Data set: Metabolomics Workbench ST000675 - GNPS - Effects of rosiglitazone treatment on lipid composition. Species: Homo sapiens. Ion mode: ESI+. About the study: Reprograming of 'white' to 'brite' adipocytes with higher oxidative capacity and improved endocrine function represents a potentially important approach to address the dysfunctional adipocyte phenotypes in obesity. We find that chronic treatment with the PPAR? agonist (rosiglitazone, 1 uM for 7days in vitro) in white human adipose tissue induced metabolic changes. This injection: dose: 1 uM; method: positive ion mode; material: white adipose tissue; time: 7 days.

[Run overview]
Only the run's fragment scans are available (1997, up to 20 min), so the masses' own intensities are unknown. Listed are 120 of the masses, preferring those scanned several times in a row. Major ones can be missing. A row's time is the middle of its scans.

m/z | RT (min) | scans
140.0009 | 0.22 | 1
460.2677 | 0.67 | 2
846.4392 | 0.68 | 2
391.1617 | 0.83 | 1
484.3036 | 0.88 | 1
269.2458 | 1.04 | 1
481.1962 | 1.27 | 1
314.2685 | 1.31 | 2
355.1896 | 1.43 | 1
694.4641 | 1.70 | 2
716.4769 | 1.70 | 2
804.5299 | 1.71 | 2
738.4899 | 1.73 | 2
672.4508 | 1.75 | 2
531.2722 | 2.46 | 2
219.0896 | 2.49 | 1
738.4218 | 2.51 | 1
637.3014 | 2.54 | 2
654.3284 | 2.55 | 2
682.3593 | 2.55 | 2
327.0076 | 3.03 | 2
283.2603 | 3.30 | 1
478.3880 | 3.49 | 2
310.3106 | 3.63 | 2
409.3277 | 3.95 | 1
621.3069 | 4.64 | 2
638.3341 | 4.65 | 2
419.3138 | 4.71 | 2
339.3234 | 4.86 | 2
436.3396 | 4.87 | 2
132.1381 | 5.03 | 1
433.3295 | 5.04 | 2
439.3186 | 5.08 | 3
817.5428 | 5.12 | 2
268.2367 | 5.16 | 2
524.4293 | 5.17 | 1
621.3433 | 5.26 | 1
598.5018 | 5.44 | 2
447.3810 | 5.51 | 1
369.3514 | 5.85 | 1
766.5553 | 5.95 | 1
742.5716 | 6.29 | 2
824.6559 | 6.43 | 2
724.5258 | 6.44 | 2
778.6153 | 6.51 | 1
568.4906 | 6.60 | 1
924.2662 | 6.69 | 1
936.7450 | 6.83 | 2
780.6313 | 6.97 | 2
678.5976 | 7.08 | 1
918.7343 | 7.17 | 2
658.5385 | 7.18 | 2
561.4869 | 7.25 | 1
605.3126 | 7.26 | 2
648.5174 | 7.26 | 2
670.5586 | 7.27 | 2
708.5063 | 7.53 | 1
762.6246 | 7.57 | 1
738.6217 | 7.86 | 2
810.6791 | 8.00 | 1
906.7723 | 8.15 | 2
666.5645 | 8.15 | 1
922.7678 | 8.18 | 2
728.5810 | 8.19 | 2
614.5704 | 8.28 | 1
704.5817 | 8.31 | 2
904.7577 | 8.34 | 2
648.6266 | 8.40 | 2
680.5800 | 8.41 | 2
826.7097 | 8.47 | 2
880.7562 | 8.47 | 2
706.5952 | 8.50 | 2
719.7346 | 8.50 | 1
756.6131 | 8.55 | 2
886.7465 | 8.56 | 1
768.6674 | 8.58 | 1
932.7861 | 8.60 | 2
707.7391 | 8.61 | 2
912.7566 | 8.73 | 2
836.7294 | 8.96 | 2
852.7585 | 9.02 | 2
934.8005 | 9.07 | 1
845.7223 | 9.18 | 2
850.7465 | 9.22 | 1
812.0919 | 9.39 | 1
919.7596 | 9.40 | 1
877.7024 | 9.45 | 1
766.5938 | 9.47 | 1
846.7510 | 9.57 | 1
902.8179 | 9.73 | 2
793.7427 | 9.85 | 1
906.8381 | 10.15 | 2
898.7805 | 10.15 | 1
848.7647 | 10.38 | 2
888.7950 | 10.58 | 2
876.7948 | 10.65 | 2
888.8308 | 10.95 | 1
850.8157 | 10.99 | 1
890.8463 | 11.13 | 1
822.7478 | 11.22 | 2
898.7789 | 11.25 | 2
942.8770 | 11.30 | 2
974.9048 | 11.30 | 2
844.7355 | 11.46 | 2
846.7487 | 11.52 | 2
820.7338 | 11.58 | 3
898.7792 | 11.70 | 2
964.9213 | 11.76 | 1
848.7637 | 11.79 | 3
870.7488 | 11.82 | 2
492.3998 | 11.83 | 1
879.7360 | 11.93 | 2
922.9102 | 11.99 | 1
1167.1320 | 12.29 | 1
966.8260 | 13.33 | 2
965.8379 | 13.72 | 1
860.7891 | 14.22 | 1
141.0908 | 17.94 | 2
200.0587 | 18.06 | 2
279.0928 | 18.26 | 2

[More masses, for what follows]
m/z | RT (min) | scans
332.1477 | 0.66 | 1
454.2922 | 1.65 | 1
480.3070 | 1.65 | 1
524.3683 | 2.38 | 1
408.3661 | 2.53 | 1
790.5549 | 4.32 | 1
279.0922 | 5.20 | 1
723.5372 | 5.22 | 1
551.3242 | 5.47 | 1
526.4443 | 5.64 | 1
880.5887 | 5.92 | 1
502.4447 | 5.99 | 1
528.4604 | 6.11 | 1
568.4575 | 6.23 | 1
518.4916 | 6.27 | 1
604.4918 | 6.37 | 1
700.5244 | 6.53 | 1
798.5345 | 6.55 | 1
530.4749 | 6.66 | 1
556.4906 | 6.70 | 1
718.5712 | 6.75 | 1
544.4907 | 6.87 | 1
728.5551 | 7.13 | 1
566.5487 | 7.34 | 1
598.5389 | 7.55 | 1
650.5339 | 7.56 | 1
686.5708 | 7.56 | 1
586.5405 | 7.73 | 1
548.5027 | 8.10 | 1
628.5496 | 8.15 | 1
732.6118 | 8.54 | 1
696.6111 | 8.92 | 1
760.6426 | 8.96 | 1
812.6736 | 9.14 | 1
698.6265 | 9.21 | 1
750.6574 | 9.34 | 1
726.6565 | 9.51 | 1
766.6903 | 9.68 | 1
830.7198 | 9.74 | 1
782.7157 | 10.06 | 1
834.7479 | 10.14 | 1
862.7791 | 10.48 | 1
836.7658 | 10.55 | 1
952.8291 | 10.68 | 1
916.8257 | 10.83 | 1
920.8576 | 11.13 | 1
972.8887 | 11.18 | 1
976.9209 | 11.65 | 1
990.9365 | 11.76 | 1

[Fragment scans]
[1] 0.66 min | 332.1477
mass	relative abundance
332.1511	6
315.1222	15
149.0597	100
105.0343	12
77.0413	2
[M+NH4]+ of C18H18O5, probably Diethylene glycol dibenzoate, O=C(OCCOCCOC(=O)c1ccccc1)c1ccccc1. (p = 0.87). Likely class: Benzene and substituted derivatives.
Candidates for C18H18O5 [M+NH4]+, with the chance of each:
Diethylene glycol dibenzoate, O=C(OCCOCCOC(=O)c1ccccc1)c1ccccc1: 0.87
something else: 0.13
Peaks:
105.0343 C7H5O+ benzoyl
149.0597 C9H9O2+ (piece *CCOC(=O)c1ccccc1)
315.1222 C18H19O5+
332.1511 C18H22NO5+ (precursor)

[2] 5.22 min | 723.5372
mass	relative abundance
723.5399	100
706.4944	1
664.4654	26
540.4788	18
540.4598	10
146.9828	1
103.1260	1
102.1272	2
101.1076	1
A weak lead: SM 34:2;O2, C39H77N2O6P, [M+Na]+. (p = 0.53).
Peaks:
102.1272 C6H16N+
664.4654 C36H68NNaO6P+
723.5399 C39H77N2NaO6P+ (precursor)

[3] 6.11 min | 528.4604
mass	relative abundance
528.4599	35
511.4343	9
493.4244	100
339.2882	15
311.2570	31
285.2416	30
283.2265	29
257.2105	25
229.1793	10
diacylglycerol; DG 28:1; C31H58O5; [M+NH4]+.
Peaks:
229.1793 C13H25O3+
257.2105 C15H29O3+
283.2265 C17H31O3+
285.2416 C17H33O3+
311.2570 C19H35O3+
339.2882 C21H39O3+
493.4244 C31H57O4+
511.4343 C31H59O5+
528.4599 C31H62NO5+ (precursor)

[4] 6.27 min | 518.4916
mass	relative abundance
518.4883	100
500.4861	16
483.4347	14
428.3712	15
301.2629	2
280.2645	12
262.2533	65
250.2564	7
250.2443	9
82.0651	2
A weak lead: Cer 34:2;O2, C34H65NO3, [M+H-H2O]+. (p = 0.55).
Peaks:
262.2533 C18H32N+
280.2645 C18H34NO+
500.4861 C34H62NO+
518.4883 C34H64NO2+ (precursor)

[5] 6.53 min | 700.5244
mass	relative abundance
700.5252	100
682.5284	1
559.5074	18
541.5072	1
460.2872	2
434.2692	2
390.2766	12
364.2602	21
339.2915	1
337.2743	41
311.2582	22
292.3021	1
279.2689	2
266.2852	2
A weak lead: PE O-34:3, C39H74NO7P, [M+H]+. (p = 0.55).
Peaks:
266.2852 C18H36N+
311.2582 C19H35O3+
337.2743 C21H37O3+
390.2766 C20H41NO4P+
434.2692 C21H41NO6P+
559.5074 C37H67O3+
700.5252 C39H75NO7P+ (precursor)

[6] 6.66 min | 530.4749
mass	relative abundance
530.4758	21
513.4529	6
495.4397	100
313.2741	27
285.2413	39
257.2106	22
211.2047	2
DG 28:0, C31H60O5, [M+NH4]+; diacylglycerol by its class-specific fragments.
Peaks:
257.2106 C15H29O3+
285.2413 C17H33O3+
313.2741 C19H37O3+
495.4397 C31H59O4+
513.4529 C31H61O5+
530.4758 C31H64NO5+ (precursor)

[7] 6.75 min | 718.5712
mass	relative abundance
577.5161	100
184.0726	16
Probably PC O-32:1, C40H80NO7P, as [M+H]+. (p = 0.72).
Peaks:
184.0726 C5H15NO4P+
577.5161 C37H69O4+

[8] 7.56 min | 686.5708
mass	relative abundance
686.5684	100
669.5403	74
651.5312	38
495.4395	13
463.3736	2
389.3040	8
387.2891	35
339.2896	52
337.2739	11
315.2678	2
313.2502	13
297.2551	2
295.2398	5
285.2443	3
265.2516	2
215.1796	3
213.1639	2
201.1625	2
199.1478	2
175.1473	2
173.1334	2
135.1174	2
Fragments are those of a diacylglycerol. Mass fits DG 18:1_22:5, C43H72O5, as [M+NH4]+.
Peaks:
215.1796 C16H23+
285.2443 C17H33O3+
295.2398 C22H31+
313.2502 C22H33O+
337.2739 C21H37O3+
339.2896 C21H39O3+
387.2891 C25H39O3+
389.3040 C25H41O3+
495.4395 C31H59O4+
651.5312 C43H71O4+
669.5403 C43H73O5+
686.5684 C43H76NO5+ (precursor)

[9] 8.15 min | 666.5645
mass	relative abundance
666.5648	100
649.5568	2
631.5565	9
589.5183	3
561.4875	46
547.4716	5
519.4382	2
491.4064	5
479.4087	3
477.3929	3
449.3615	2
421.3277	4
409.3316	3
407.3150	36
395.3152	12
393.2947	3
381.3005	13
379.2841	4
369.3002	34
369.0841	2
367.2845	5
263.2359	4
Level 3: TG 37:2 | C40H72O6 | [M+NH4]+.
Peaks:
263.2359 C18H31O+
367.2845 C22H39O4+
369.3002 C22H41O4+
379.2841 C23H39O4+
381.3005 C23H41O4+
395.3152 C24H43O4+
407.3150 C25H43O4+
409.3316 C25H45O4+
421.3277 C26H45O4+
449.3615 C28H49O4+
477.3929 C30H53O4+
479.4087 C30H55O4+
491.4064 C31H55O4+
519.4382 C33H59O4+
547.4716 C35H63O4+
561.4875 C36H65O4+
589.5183 C38H69O4+
666.5648 C40H76NO6+ (precursor)

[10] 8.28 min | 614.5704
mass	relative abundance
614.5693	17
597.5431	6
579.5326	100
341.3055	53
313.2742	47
Level 3: DG 16:0_18:0 | C37H72O5 | [M+NH4]+.
Peaks:
313.2742 C19H37O3+
341.3055 C21H41O3+
579.5326 C37H71O4+
597.5431 C37H73O5+
614.5693 C37H76NO5+ (precursor)

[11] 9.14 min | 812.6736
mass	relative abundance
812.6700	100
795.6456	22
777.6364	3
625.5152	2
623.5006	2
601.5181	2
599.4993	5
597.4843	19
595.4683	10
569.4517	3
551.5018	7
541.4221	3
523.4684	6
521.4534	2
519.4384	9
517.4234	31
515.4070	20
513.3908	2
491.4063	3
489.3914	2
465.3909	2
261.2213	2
triacylglycerol; TG 48:6; C51H86O6; [M+NH4]+.
Peaks:
261.2213 C18H29O+
465.3909 C29H53O4+
489.3914 C31H53O4+
491.4063 C31H55O4+
513.3908 C33H53O4+
515.4070 C33H55O4+
517.4234 C33H57O4+
519.4384 C33H59O4+
521.4534 C33H61O4+
523.4684 C33H63O4+
541.4221 C35H57O4+
551.5018 C35H67O4+
569.4517 C37H61O4+
595.4683 C39H63O4+
597.4843 C39H65O4+
599.4993 C39H67O4+
601.5181 C39H69O4+
623.5006 C41H67O4+
625.5152 C41H69O4+
777.6364 C51H85O5+
795.6456 C51H87O6+
812.6700 C51H90NO6+ (precursor)

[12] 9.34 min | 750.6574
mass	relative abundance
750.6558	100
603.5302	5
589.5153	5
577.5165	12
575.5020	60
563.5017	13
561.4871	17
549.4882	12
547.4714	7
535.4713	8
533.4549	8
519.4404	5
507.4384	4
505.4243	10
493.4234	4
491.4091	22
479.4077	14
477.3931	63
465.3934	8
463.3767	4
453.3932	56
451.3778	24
Level 3: TG 43:2 | C46H84O6 | [M+NH4]+.
Peaks:
451.3778 C28H51O4+
453.3932 C28H53O4+
463.3767 C29H51O4+
465.3934 C29H53O4+
477.3931 C30H53O4+
479.4077 C30H55O4+
491.4091 C31H55O4+
493.4234 C31H57O4+
505.4243 C32H57O4+
507.4384 C32H59O4+
519.4404 C33H59O4+
533.4549 C34H61O4+
535.4713 C34H63O4+
547.4714 C35H63O4+
549.4882 C35H65O4+
561.4871 C36H65O4+
563.5017 C36H67O4+
575.5020 C37H67O4+
577.5165 C37H69O4+
589.5153 C38H69O4+
603.5302 C39H71O4+
750.6558 C46H88NO6+ (precursor)

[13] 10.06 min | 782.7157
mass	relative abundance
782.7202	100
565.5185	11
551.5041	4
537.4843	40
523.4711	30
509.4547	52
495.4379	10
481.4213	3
Lipid: TG 45:0 (C48H92O6, [M+NH4]+). Only the total of carbons and double bonds is known.
Peaks:
481.4213 C30H57O4+
495.4379 C31H59O4+
509.4547 C32H61O4+
523.4711 C33H63O4+
537.4843 C34H65O4+
551.5041 C35H67O4+
565.5185 C36H69O4+
782.7202 C48H96NO6+ (precursor)

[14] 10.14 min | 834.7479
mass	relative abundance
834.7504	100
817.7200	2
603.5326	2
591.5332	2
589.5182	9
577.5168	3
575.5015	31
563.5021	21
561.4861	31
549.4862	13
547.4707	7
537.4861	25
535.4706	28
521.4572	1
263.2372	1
triacylglycerol; TG 49:2; C52H96O6; [M+NH4]+.
Peaks:
535.4706 C34H63O4+
537.4861 C34H65O4+
547.4707 C35H63O4+
549.4862 C35H65O4+
561.4861 C36H65O4+
563.5021 C36H67O4+
575.5015 C37H67O4+
577.5168 C37H69O4+
589.5182 C38H69O4+
591.5332 C38H71O4+
603.5326 C39H71O4+
834.7504 C52H100NO6+ (precursor)

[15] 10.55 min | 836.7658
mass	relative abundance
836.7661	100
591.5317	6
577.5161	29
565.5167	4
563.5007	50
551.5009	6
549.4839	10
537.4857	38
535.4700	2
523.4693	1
triacylglycerol; TG 49:1; C52H98O6; [M+NH4]+.
Peaks:
537.4857 C34H65O4+
549.4839 C35H65O4+
551.5009 C35H67O4+
563.5007 C36H67O4+
565.5167 C36H69O4+
577.5161 C37H69O4+
591.5317 C38H71O4+
836.7661 C52H102NO6+ (precursor)

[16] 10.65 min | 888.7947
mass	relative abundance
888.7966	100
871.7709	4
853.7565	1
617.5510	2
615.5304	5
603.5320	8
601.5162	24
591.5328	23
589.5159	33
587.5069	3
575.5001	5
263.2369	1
Lipid: TG 53:3 (C56H102O6, [M+NH4]+). Only the total of carbons and double bonds is known.
Peaks:
575.5001 C37H67O4+
587.5069 C38H67O4+
589.5159 C38H69O4+
591.5328 C38H71O4+
601.5162 C39H69O4+
603.5320 C39H71O4+
615.5304 C40H71O4+
617.5510 C40H73O4+
871.7709 C56H103O6+
888.7966 C56H106NO6+ (precursor)

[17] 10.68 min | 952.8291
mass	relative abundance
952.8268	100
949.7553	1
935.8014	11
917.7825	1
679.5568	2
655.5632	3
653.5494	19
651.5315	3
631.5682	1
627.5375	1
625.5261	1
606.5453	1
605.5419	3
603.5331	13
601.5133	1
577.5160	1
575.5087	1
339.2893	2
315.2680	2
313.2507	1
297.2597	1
triacylglycerol; TG 58:6; C61H106O6; [M+NH4]+.
Peaks:
315.2680 C22H35O+
339.2893 C21H39O3+
603.5331 C39H71O4+
651.5315 C43H71O4+
653.5494 C43H73O4+
655.5632 C43H75O4+
935.8014 C61H107O6+
952.8268 C61H110NO6+ (precursor)

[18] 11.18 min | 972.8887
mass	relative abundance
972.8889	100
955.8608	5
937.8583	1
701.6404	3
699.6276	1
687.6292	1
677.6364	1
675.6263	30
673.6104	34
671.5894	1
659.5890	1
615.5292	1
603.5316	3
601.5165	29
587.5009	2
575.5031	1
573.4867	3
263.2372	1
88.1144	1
Level 3: TG 59:3 | C62H114O6 | [M+NH4]+.
Peaks:
573.4867 C37H65O4+
587.5009 C38H67O4+
601.5165 C39H69O4+
603.5316 C39H71O4+
673.6104 C44H81O4+
675.6263 C44H83O4+
699.6276 C46H83O4+
701.6404 C46H85O4+
955.8608 C62H115O6+
972.8889 C62H118NO6+ (precursor)

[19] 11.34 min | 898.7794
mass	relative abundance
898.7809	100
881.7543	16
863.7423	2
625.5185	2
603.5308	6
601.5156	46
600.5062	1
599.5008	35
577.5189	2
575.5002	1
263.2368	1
Level 3: TG 54:5 | C57H100O6 | [M+NH4]+.
Peaks:
577.5189 C37H69O4+
599.5008 C39H67O4+
601.5156 C39H69O4+
603.5308 C39H71O4+
881.7543 C57H101O6+
898.7809 C57H104NO6+ (precursor)

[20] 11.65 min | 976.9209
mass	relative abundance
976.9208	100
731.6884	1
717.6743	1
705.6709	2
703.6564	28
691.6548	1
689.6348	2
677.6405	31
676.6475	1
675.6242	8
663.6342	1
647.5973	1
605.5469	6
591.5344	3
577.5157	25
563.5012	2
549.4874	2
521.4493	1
Lipid: TG 59:1 (C62H118O6, [M+NH4]+).
Peaks:
549.4874 C35H65O4+
563.5012 C36H67O4+
577.5157 C37H69O4+
591.5344 C38H71O4+
605.5469 C39H73O4+
675.6242 C44H83O4+
677.6405 C44H85O4+
703.6564 C46H87O4+
705.6709 C46H89O4+
717.6743 C47H89O4+
731.6884 C48H91O4+
976.9208 C62H122NO6+ (precursor)

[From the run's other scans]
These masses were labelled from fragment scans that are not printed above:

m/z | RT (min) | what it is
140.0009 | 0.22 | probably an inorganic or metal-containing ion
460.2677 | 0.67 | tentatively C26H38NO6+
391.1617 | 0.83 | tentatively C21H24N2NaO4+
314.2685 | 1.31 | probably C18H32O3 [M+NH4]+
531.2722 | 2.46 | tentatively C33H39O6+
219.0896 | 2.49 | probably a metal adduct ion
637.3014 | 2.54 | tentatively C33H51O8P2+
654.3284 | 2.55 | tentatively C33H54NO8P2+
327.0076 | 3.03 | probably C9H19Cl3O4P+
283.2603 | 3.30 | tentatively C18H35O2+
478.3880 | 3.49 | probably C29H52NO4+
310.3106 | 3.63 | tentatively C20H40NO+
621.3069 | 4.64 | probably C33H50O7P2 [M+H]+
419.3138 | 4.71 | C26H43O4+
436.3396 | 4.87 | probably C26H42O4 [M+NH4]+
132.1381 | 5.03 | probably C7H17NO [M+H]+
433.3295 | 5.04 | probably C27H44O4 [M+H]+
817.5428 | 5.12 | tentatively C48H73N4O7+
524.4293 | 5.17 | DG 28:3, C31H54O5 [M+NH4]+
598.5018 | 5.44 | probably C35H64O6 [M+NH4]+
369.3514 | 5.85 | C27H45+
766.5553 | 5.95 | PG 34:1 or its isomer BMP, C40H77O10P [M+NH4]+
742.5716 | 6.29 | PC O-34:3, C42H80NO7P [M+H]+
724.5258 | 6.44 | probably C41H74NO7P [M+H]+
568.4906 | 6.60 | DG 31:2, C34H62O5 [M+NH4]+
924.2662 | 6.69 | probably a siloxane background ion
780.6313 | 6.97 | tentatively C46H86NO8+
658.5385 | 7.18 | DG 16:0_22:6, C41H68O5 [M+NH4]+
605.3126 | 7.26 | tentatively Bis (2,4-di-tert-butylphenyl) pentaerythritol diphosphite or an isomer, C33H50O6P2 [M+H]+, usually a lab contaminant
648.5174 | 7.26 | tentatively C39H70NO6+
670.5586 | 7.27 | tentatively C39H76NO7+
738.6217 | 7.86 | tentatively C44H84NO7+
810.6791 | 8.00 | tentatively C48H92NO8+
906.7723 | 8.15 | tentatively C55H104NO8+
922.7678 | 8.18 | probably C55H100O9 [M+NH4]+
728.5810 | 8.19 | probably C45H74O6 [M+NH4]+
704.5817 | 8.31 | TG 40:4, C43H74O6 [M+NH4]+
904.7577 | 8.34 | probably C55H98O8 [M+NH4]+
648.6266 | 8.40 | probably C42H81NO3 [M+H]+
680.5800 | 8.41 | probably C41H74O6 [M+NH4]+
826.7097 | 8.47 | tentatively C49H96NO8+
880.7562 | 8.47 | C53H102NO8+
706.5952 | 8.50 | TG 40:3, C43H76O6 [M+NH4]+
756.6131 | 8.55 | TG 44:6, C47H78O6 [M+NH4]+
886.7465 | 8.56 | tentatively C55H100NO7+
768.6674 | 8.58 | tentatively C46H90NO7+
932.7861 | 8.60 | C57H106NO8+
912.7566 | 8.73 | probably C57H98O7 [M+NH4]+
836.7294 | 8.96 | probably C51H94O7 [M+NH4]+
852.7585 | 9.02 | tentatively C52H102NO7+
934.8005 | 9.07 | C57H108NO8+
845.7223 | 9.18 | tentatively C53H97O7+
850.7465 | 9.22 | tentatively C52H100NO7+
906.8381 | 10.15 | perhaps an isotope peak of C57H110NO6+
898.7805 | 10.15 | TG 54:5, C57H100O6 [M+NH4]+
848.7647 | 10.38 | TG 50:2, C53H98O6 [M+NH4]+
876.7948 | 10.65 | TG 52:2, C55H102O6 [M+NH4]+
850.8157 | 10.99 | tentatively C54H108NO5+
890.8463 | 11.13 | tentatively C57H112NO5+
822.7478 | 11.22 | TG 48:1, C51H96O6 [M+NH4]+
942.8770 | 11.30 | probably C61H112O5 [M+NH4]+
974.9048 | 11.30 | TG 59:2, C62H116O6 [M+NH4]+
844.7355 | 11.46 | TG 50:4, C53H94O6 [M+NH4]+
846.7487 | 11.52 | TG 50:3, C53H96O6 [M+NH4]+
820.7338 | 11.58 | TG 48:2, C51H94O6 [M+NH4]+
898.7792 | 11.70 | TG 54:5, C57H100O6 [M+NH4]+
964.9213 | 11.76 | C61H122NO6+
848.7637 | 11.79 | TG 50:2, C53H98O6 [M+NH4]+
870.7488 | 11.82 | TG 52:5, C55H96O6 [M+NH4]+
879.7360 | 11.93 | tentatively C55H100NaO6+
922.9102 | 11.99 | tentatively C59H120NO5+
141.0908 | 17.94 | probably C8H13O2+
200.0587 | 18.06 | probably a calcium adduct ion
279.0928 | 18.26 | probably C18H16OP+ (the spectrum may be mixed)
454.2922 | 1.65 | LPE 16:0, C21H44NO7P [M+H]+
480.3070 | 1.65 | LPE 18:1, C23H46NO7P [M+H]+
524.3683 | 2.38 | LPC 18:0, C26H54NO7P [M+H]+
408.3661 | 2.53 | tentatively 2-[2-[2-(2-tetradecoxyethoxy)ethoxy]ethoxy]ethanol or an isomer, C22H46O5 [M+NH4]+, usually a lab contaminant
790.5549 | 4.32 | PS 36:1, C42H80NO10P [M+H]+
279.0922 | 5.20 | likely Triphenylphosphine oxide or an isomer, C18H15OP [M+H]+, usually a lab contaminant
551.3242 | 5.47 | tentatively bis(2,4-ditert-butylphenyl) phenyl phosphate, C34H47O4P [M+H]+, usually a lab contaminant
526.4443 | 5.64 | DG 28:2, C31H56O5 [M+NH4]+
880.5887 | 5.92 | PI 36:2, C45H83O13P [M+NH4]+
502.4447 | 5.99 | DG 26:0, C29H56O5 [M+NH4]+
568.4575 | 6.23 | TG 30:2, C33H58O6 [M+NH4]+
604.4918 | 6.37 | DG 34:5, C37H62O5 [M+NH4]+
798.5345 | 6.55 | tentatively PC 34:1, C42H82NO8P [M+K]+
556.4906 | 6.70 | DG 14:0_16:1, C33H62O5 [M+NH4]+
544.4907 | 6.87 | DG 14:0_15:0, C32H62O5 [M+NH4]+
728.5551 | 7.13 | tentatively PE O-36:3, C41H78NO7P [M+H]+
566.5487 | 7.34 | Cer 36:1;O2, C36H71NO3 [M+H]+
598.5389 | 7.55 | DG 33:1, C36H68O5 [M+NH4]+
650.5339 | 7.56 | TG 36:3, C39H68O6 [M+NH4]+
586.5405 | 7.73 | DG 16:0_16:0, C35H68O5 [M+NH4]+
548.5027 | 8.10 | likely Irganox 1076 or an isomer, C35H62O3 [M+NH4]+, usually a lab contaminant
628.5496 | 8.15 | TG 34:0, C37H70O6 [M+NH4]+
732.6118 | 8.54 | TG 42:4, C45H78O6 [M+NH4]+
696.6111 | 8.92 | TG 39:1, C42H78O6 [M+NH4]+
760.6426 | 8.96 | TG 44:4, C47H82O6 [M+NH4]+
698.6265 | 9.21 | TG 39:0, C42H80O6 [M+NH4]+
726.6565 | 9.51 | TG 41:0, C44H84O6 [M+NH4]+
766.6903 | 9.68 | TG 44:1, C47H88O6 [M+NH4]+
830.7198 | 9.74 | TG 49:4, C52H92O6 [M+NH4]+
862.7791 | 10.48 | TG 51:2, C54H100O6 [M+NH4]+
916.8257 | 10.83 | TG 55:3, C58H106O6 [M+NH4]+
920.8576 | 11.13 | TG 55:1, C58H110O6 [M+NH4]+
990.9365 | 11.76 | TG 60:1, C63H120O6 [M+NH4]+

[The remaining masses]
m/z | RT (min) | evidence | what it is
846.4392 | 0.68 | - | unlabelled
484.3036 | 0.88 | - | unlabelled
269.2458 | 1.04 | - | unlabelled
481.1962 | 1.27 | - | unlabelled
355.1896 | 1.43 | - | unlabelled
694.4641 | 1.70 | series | likely an ethoxylated polymer, in a series with steps of C2H4O
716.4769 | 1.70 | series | likely an ethoxylated polymer, in a series with steps of C2H4O
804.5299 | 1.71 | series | likely an ethoxylated polymer, in a series with steps of C2H4O
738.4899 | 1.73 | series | likely an ethoxylated polymer, in a series with steps of C2H4O
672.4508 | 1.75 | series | likely an ethoxylated polymer, in a series with steps of C2H4O
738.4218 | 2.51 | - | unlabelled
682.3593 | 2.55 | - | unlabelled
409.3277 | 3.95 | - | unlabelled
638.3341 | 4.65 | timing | probably [M+NH4]+ of the molecule that gives 621.3069 (C33H50O7P2)
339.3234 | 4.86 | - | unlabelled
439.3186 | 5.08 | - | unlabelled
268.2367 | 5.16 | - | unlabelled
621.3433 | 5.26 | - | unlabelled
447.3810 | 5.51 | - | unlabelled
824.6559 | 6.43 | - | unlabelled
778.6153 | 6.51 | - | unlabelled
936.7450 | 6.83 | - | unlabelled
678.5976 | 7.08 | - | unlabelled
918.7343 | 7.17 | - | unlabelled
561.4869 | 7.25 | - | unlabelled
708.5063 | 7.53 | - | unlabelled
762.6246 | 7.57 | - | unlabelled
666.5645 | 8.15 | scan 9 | TG 37:2, C40H72O6 [M+NH4]+
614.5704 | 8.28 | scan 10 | DG 16:0_18:0, C37H72O5 [M+NH4]+
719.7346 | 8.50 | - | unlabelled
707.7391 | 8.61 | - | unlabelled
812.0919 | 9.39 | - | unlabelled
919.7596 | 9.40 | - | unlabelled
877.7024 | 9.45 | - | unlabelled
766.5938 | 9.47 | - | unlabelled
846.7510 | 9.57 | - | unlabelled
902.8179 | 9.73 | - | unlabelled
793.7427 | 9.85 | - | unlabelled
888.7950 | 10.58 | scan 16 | TG 53:3, C56H102O6 [M+NH4]+
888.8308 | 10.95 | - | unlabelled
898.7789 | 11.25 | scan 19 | TG 54:5, C57H100O6 [M+NH4]+
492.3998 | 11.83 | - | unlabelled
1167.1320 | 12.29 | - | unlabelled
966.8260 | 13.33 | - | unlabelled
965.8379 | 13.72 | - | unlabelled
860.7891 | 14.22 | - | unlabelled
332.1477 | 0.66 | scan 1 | likely Diethylene glycol dibenzoate, C18H18O5 [M+NH4]+, usually a lab contaminant
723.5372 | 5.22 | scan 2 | tentatively SM 34:2;O2, C39H77N2O6P [M+Na]+
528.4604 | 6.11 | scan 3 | DG 28:1, C31H58O5 [M+NH4]+
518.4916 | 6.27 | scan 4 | tentatively Cer 34:2;O2, C34H65NO3 [M+H-H2O]+
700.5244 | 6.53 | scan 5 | tentatively PE O-34:3, C39H74NO7P [M+H]+
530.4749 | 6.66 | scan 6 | DG 28:0, C31H60O5 [M+NH4]+
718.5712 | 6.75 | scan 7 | likely PC O-32:1, C40H80NO7P [M+H]+
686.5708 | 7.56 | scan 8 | DG 18:1_22:5, C43H72O5 [M+NH4]+
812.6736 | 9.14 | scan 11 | TG 48:6, C51H86O6 [M+NH4]+
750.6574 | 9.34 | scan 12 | TG 43:2, C46H84O6 [M+NH4]+
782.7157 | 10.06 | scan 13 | TG 45:0, C48H92O6 [M+NH4]+
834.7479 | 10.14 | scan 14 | TG 49:2, C52H96O6 [M+NH4]+
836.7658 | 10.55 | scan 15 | TG 49:1, C52H98O6 [M+NH4]+
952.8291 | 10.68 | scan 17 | TG 58:6, C61H106O6 [M+NH4]+
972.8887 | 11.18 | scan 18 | TG 59:3, C62H114O6 [M+NH4]+
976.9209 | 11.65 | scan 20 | TG 59:1, C62H118O6 [M+NH4]+

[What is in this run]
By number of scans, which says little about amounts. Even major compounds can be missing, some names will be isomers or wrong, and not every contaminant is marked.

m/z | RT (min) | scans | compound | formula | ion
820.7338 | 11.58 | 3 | TG 48:2 | C51H94O6 | [M+NH4]+
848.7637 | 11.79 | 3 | TG 50:2 | C53H98O6 | [M+NH4]+
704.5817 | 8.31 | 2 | TG 40:4 | C43H74O6 | [M+NH4]+
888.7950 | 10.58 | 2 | TG 53:3 | C56H102O6 | [M+NH4]+
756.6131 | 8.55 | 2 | TG 44:6 | C47H78O6 | [M+NH4]+
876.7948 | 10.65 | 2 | TG 52:2 | C55H102O6 | [M+NH4]+
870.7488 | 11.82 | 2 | TG 52:5 | C55H96O6 | [M+NH4]+
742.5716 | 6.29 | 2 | PC O-34:3 | C42H80NO7P | [M+H]+
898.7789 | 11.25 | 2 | TG 54:5 | C57H100O6 | [M+NH4]+
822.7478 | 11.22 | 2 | TG 48:1 | C51H96O6 | [M+NH4]+
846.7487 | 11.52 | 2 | TG 50:3 | C53H96O6 | [M+NH4]+
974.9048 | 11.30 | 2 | TG 59:2 | C62H116O6 | [M+NH4]+
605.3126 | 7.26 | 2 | tentatively Bis (2,4-di-tert-butylphenyl) pentaerythritol diphosphite or an isomer, usually a lab contaminant | C33H50O6P2 | [M+H]+
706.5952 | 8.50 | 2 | TG 40:3 | C43H76O6 | [M+NH4]+
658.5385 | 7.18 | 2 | DG 16:0_22:6 | C41H68O5 | [M+NH4]+
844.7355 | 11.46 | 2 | TG 50:4 | C53H94O6 | [M+NH4]+
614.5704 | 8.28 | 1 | DG 16:0_18:0 | C37H72O5 | [M+NH4]+
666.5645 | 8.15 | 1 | TG 37:2 | C40H72O6 | [M+NH4]+
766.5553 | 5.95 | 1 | PG 34:1 or its isomer BMP | C40H77O10P | [M+NH4]+
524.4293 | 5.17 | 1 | DG 28:3 | C31H54O5 | [M+NH4]+
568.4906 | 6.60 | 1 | DG 31:2 | C34H62O5 | [M+NH4]+
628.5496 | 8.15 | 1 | TG 34:0 | C37H70O6 | [M+NH4]+
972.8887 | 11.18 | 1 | TG 59:3 | C62H114O6 | [M+NH4]+
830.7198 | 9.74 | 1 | TG 49:4 | C52H92O6 | [M+NH4]+
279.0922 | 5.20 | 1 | likely Triphenylphosphine oxide or an isomer, usually a lab contaminant | C18H15OP | [M+H]+
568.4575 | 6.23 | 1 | TG 30:2 | C33H58O6 | [M+NH4]+
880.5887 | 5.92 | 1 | PI 36:2 | C45H83O13P | [M+NH4]+
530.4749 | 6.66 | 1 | DG 28:0 | C31H60O5 | [M+NH4]+
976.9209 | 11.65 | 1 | TG 59:1 | C62H118O6 | [M+NH4]+
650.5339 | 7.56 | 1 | TG 36:3 | C39H68O6 | [M+NH4]+
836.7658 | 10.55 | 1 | TG 49:1 | C52H98O6 | [M+NH4]+
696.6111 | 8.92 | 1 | TG 39:1 | C42H78O6 | [M+NH4]+
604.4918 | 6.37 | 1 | DG 34:5 | C37H62O5 | [M+NH4]+
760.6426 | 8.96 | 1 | TG 44:4 | C47H82O6 | [M+NH4]+
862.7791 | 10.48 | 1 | TG 51:2 | C54H100O6 | [M+NH4]+
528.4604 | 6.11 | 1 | DG 28:1 | C31H58O5 | [M+NH4]+
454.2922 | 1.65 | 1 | LPE 16:0 | C21H44NO7P | [M+H]+
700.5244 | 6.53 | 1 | tentatively PE O-34:3 | C39H74NO7P | [M+H]+
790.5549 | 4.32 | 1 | PS 36:1 | C42H80NO10P | [M+H]+
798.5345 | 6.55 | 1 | tentatively PC 34:1 | C42H82NO8P | [M+K]+
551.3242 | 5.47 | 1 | tentatively bis(2,4-ditert-butylphenyl) phenyl phosphate, usually a lab contaminant | C34H47O4P | [M+H]+
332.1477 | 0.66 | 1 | likely Diethylene glycol dibenzoate, usually a lab contaminant | C18H18O5 | [M+NH4]+
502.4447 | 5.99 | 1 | DG 26:0 | C29H56O5 | [M+NH4]+
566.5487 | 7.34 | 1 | Cer 36:1;O2 | C36H71NO3 | [M+H]+
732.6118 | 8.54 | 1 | TG 42:4 | C45H78O6 | [M+NH4]+
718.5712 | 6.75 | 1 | likely PC O-32:1 | C40H80NO7P | [M+H]+
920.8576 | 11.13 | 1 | TG 55:1 | C58H110O6 | [M+NH4]+
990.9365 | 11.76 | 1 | TG 60:1 | C63H120O6 | [M+NH4]+
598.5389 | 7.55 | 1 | DG 33:1 | C36H68O5 | [M+NH4]+
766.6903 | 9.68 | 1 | TG 44:1 | C47H88O6 | [M+NH4]+
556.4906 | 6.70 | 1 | DG 14:0_16:1 | C33H62O5 | [M+NH4]+
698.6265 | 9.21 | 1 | TG 39:0 | C42H80O6 | [M+NH4]+
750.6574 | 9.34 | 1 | TG 43:2 | C46H84O6 | [M+NH4]+
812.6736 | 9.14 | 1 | TG 48:6 | C51H86O6 | [M+NH4]+
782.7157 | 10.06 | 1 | TG 45:0 | C48H92O6 | [M+NH4]+
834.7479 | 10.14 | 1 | TG 49:2 | C52H96O6 | [M+NH4]+
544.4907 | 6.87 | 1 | DG 14:0_15:0 | C32H62O5 | [M+NH4]+
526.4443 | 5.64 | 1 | DG 28:2 | C31H56O5 | [M+NH4]+
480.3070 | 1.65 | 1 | LPE 18:1 | C23H46NO7P | [M+H]+
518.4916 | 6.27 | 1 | tentatively Cer 34:2;O2 | C34H65NO3 | [M+H-H2O]+
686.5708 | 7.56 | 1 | DG 18:1_22:5 | C43H72O5 | [M+NH4]+
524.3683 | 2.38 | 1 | LPC 18:0 | C26H54NO7P | [M+H]+
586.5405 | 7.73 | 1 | DG 16:0_16:0 | C35H68O5 | [M+NH4]+
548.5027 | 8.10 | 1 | likely Irganox 1076 or an isomer, usually a lab contaminant | C35H62O3 | [M+NH4]+
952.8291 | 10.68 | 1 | TG 58:6 | C61H106O6 | [M+NH4]+
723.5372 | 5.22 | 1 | tentatively SM 34:2;O2 | C39H77N2O6P | [M+Na]+
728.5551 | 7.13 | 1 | tentatively PE O-36:3 | C41H78NO7P | [M+H]+
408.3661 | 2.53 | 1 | tentatively 2-[2-[2-(2-tetradecoxyethoxy)ethoxy]ethoxy]ethanol or an isomer, usually a lab contaminant | C22H46O5 | [M+NH4]+
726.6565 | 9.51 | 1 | TG 41:0 | C44H84O6 | [M+NH4]+
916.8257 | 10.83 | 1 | TG 55:3 | C58H106O6 | [M+NH4]+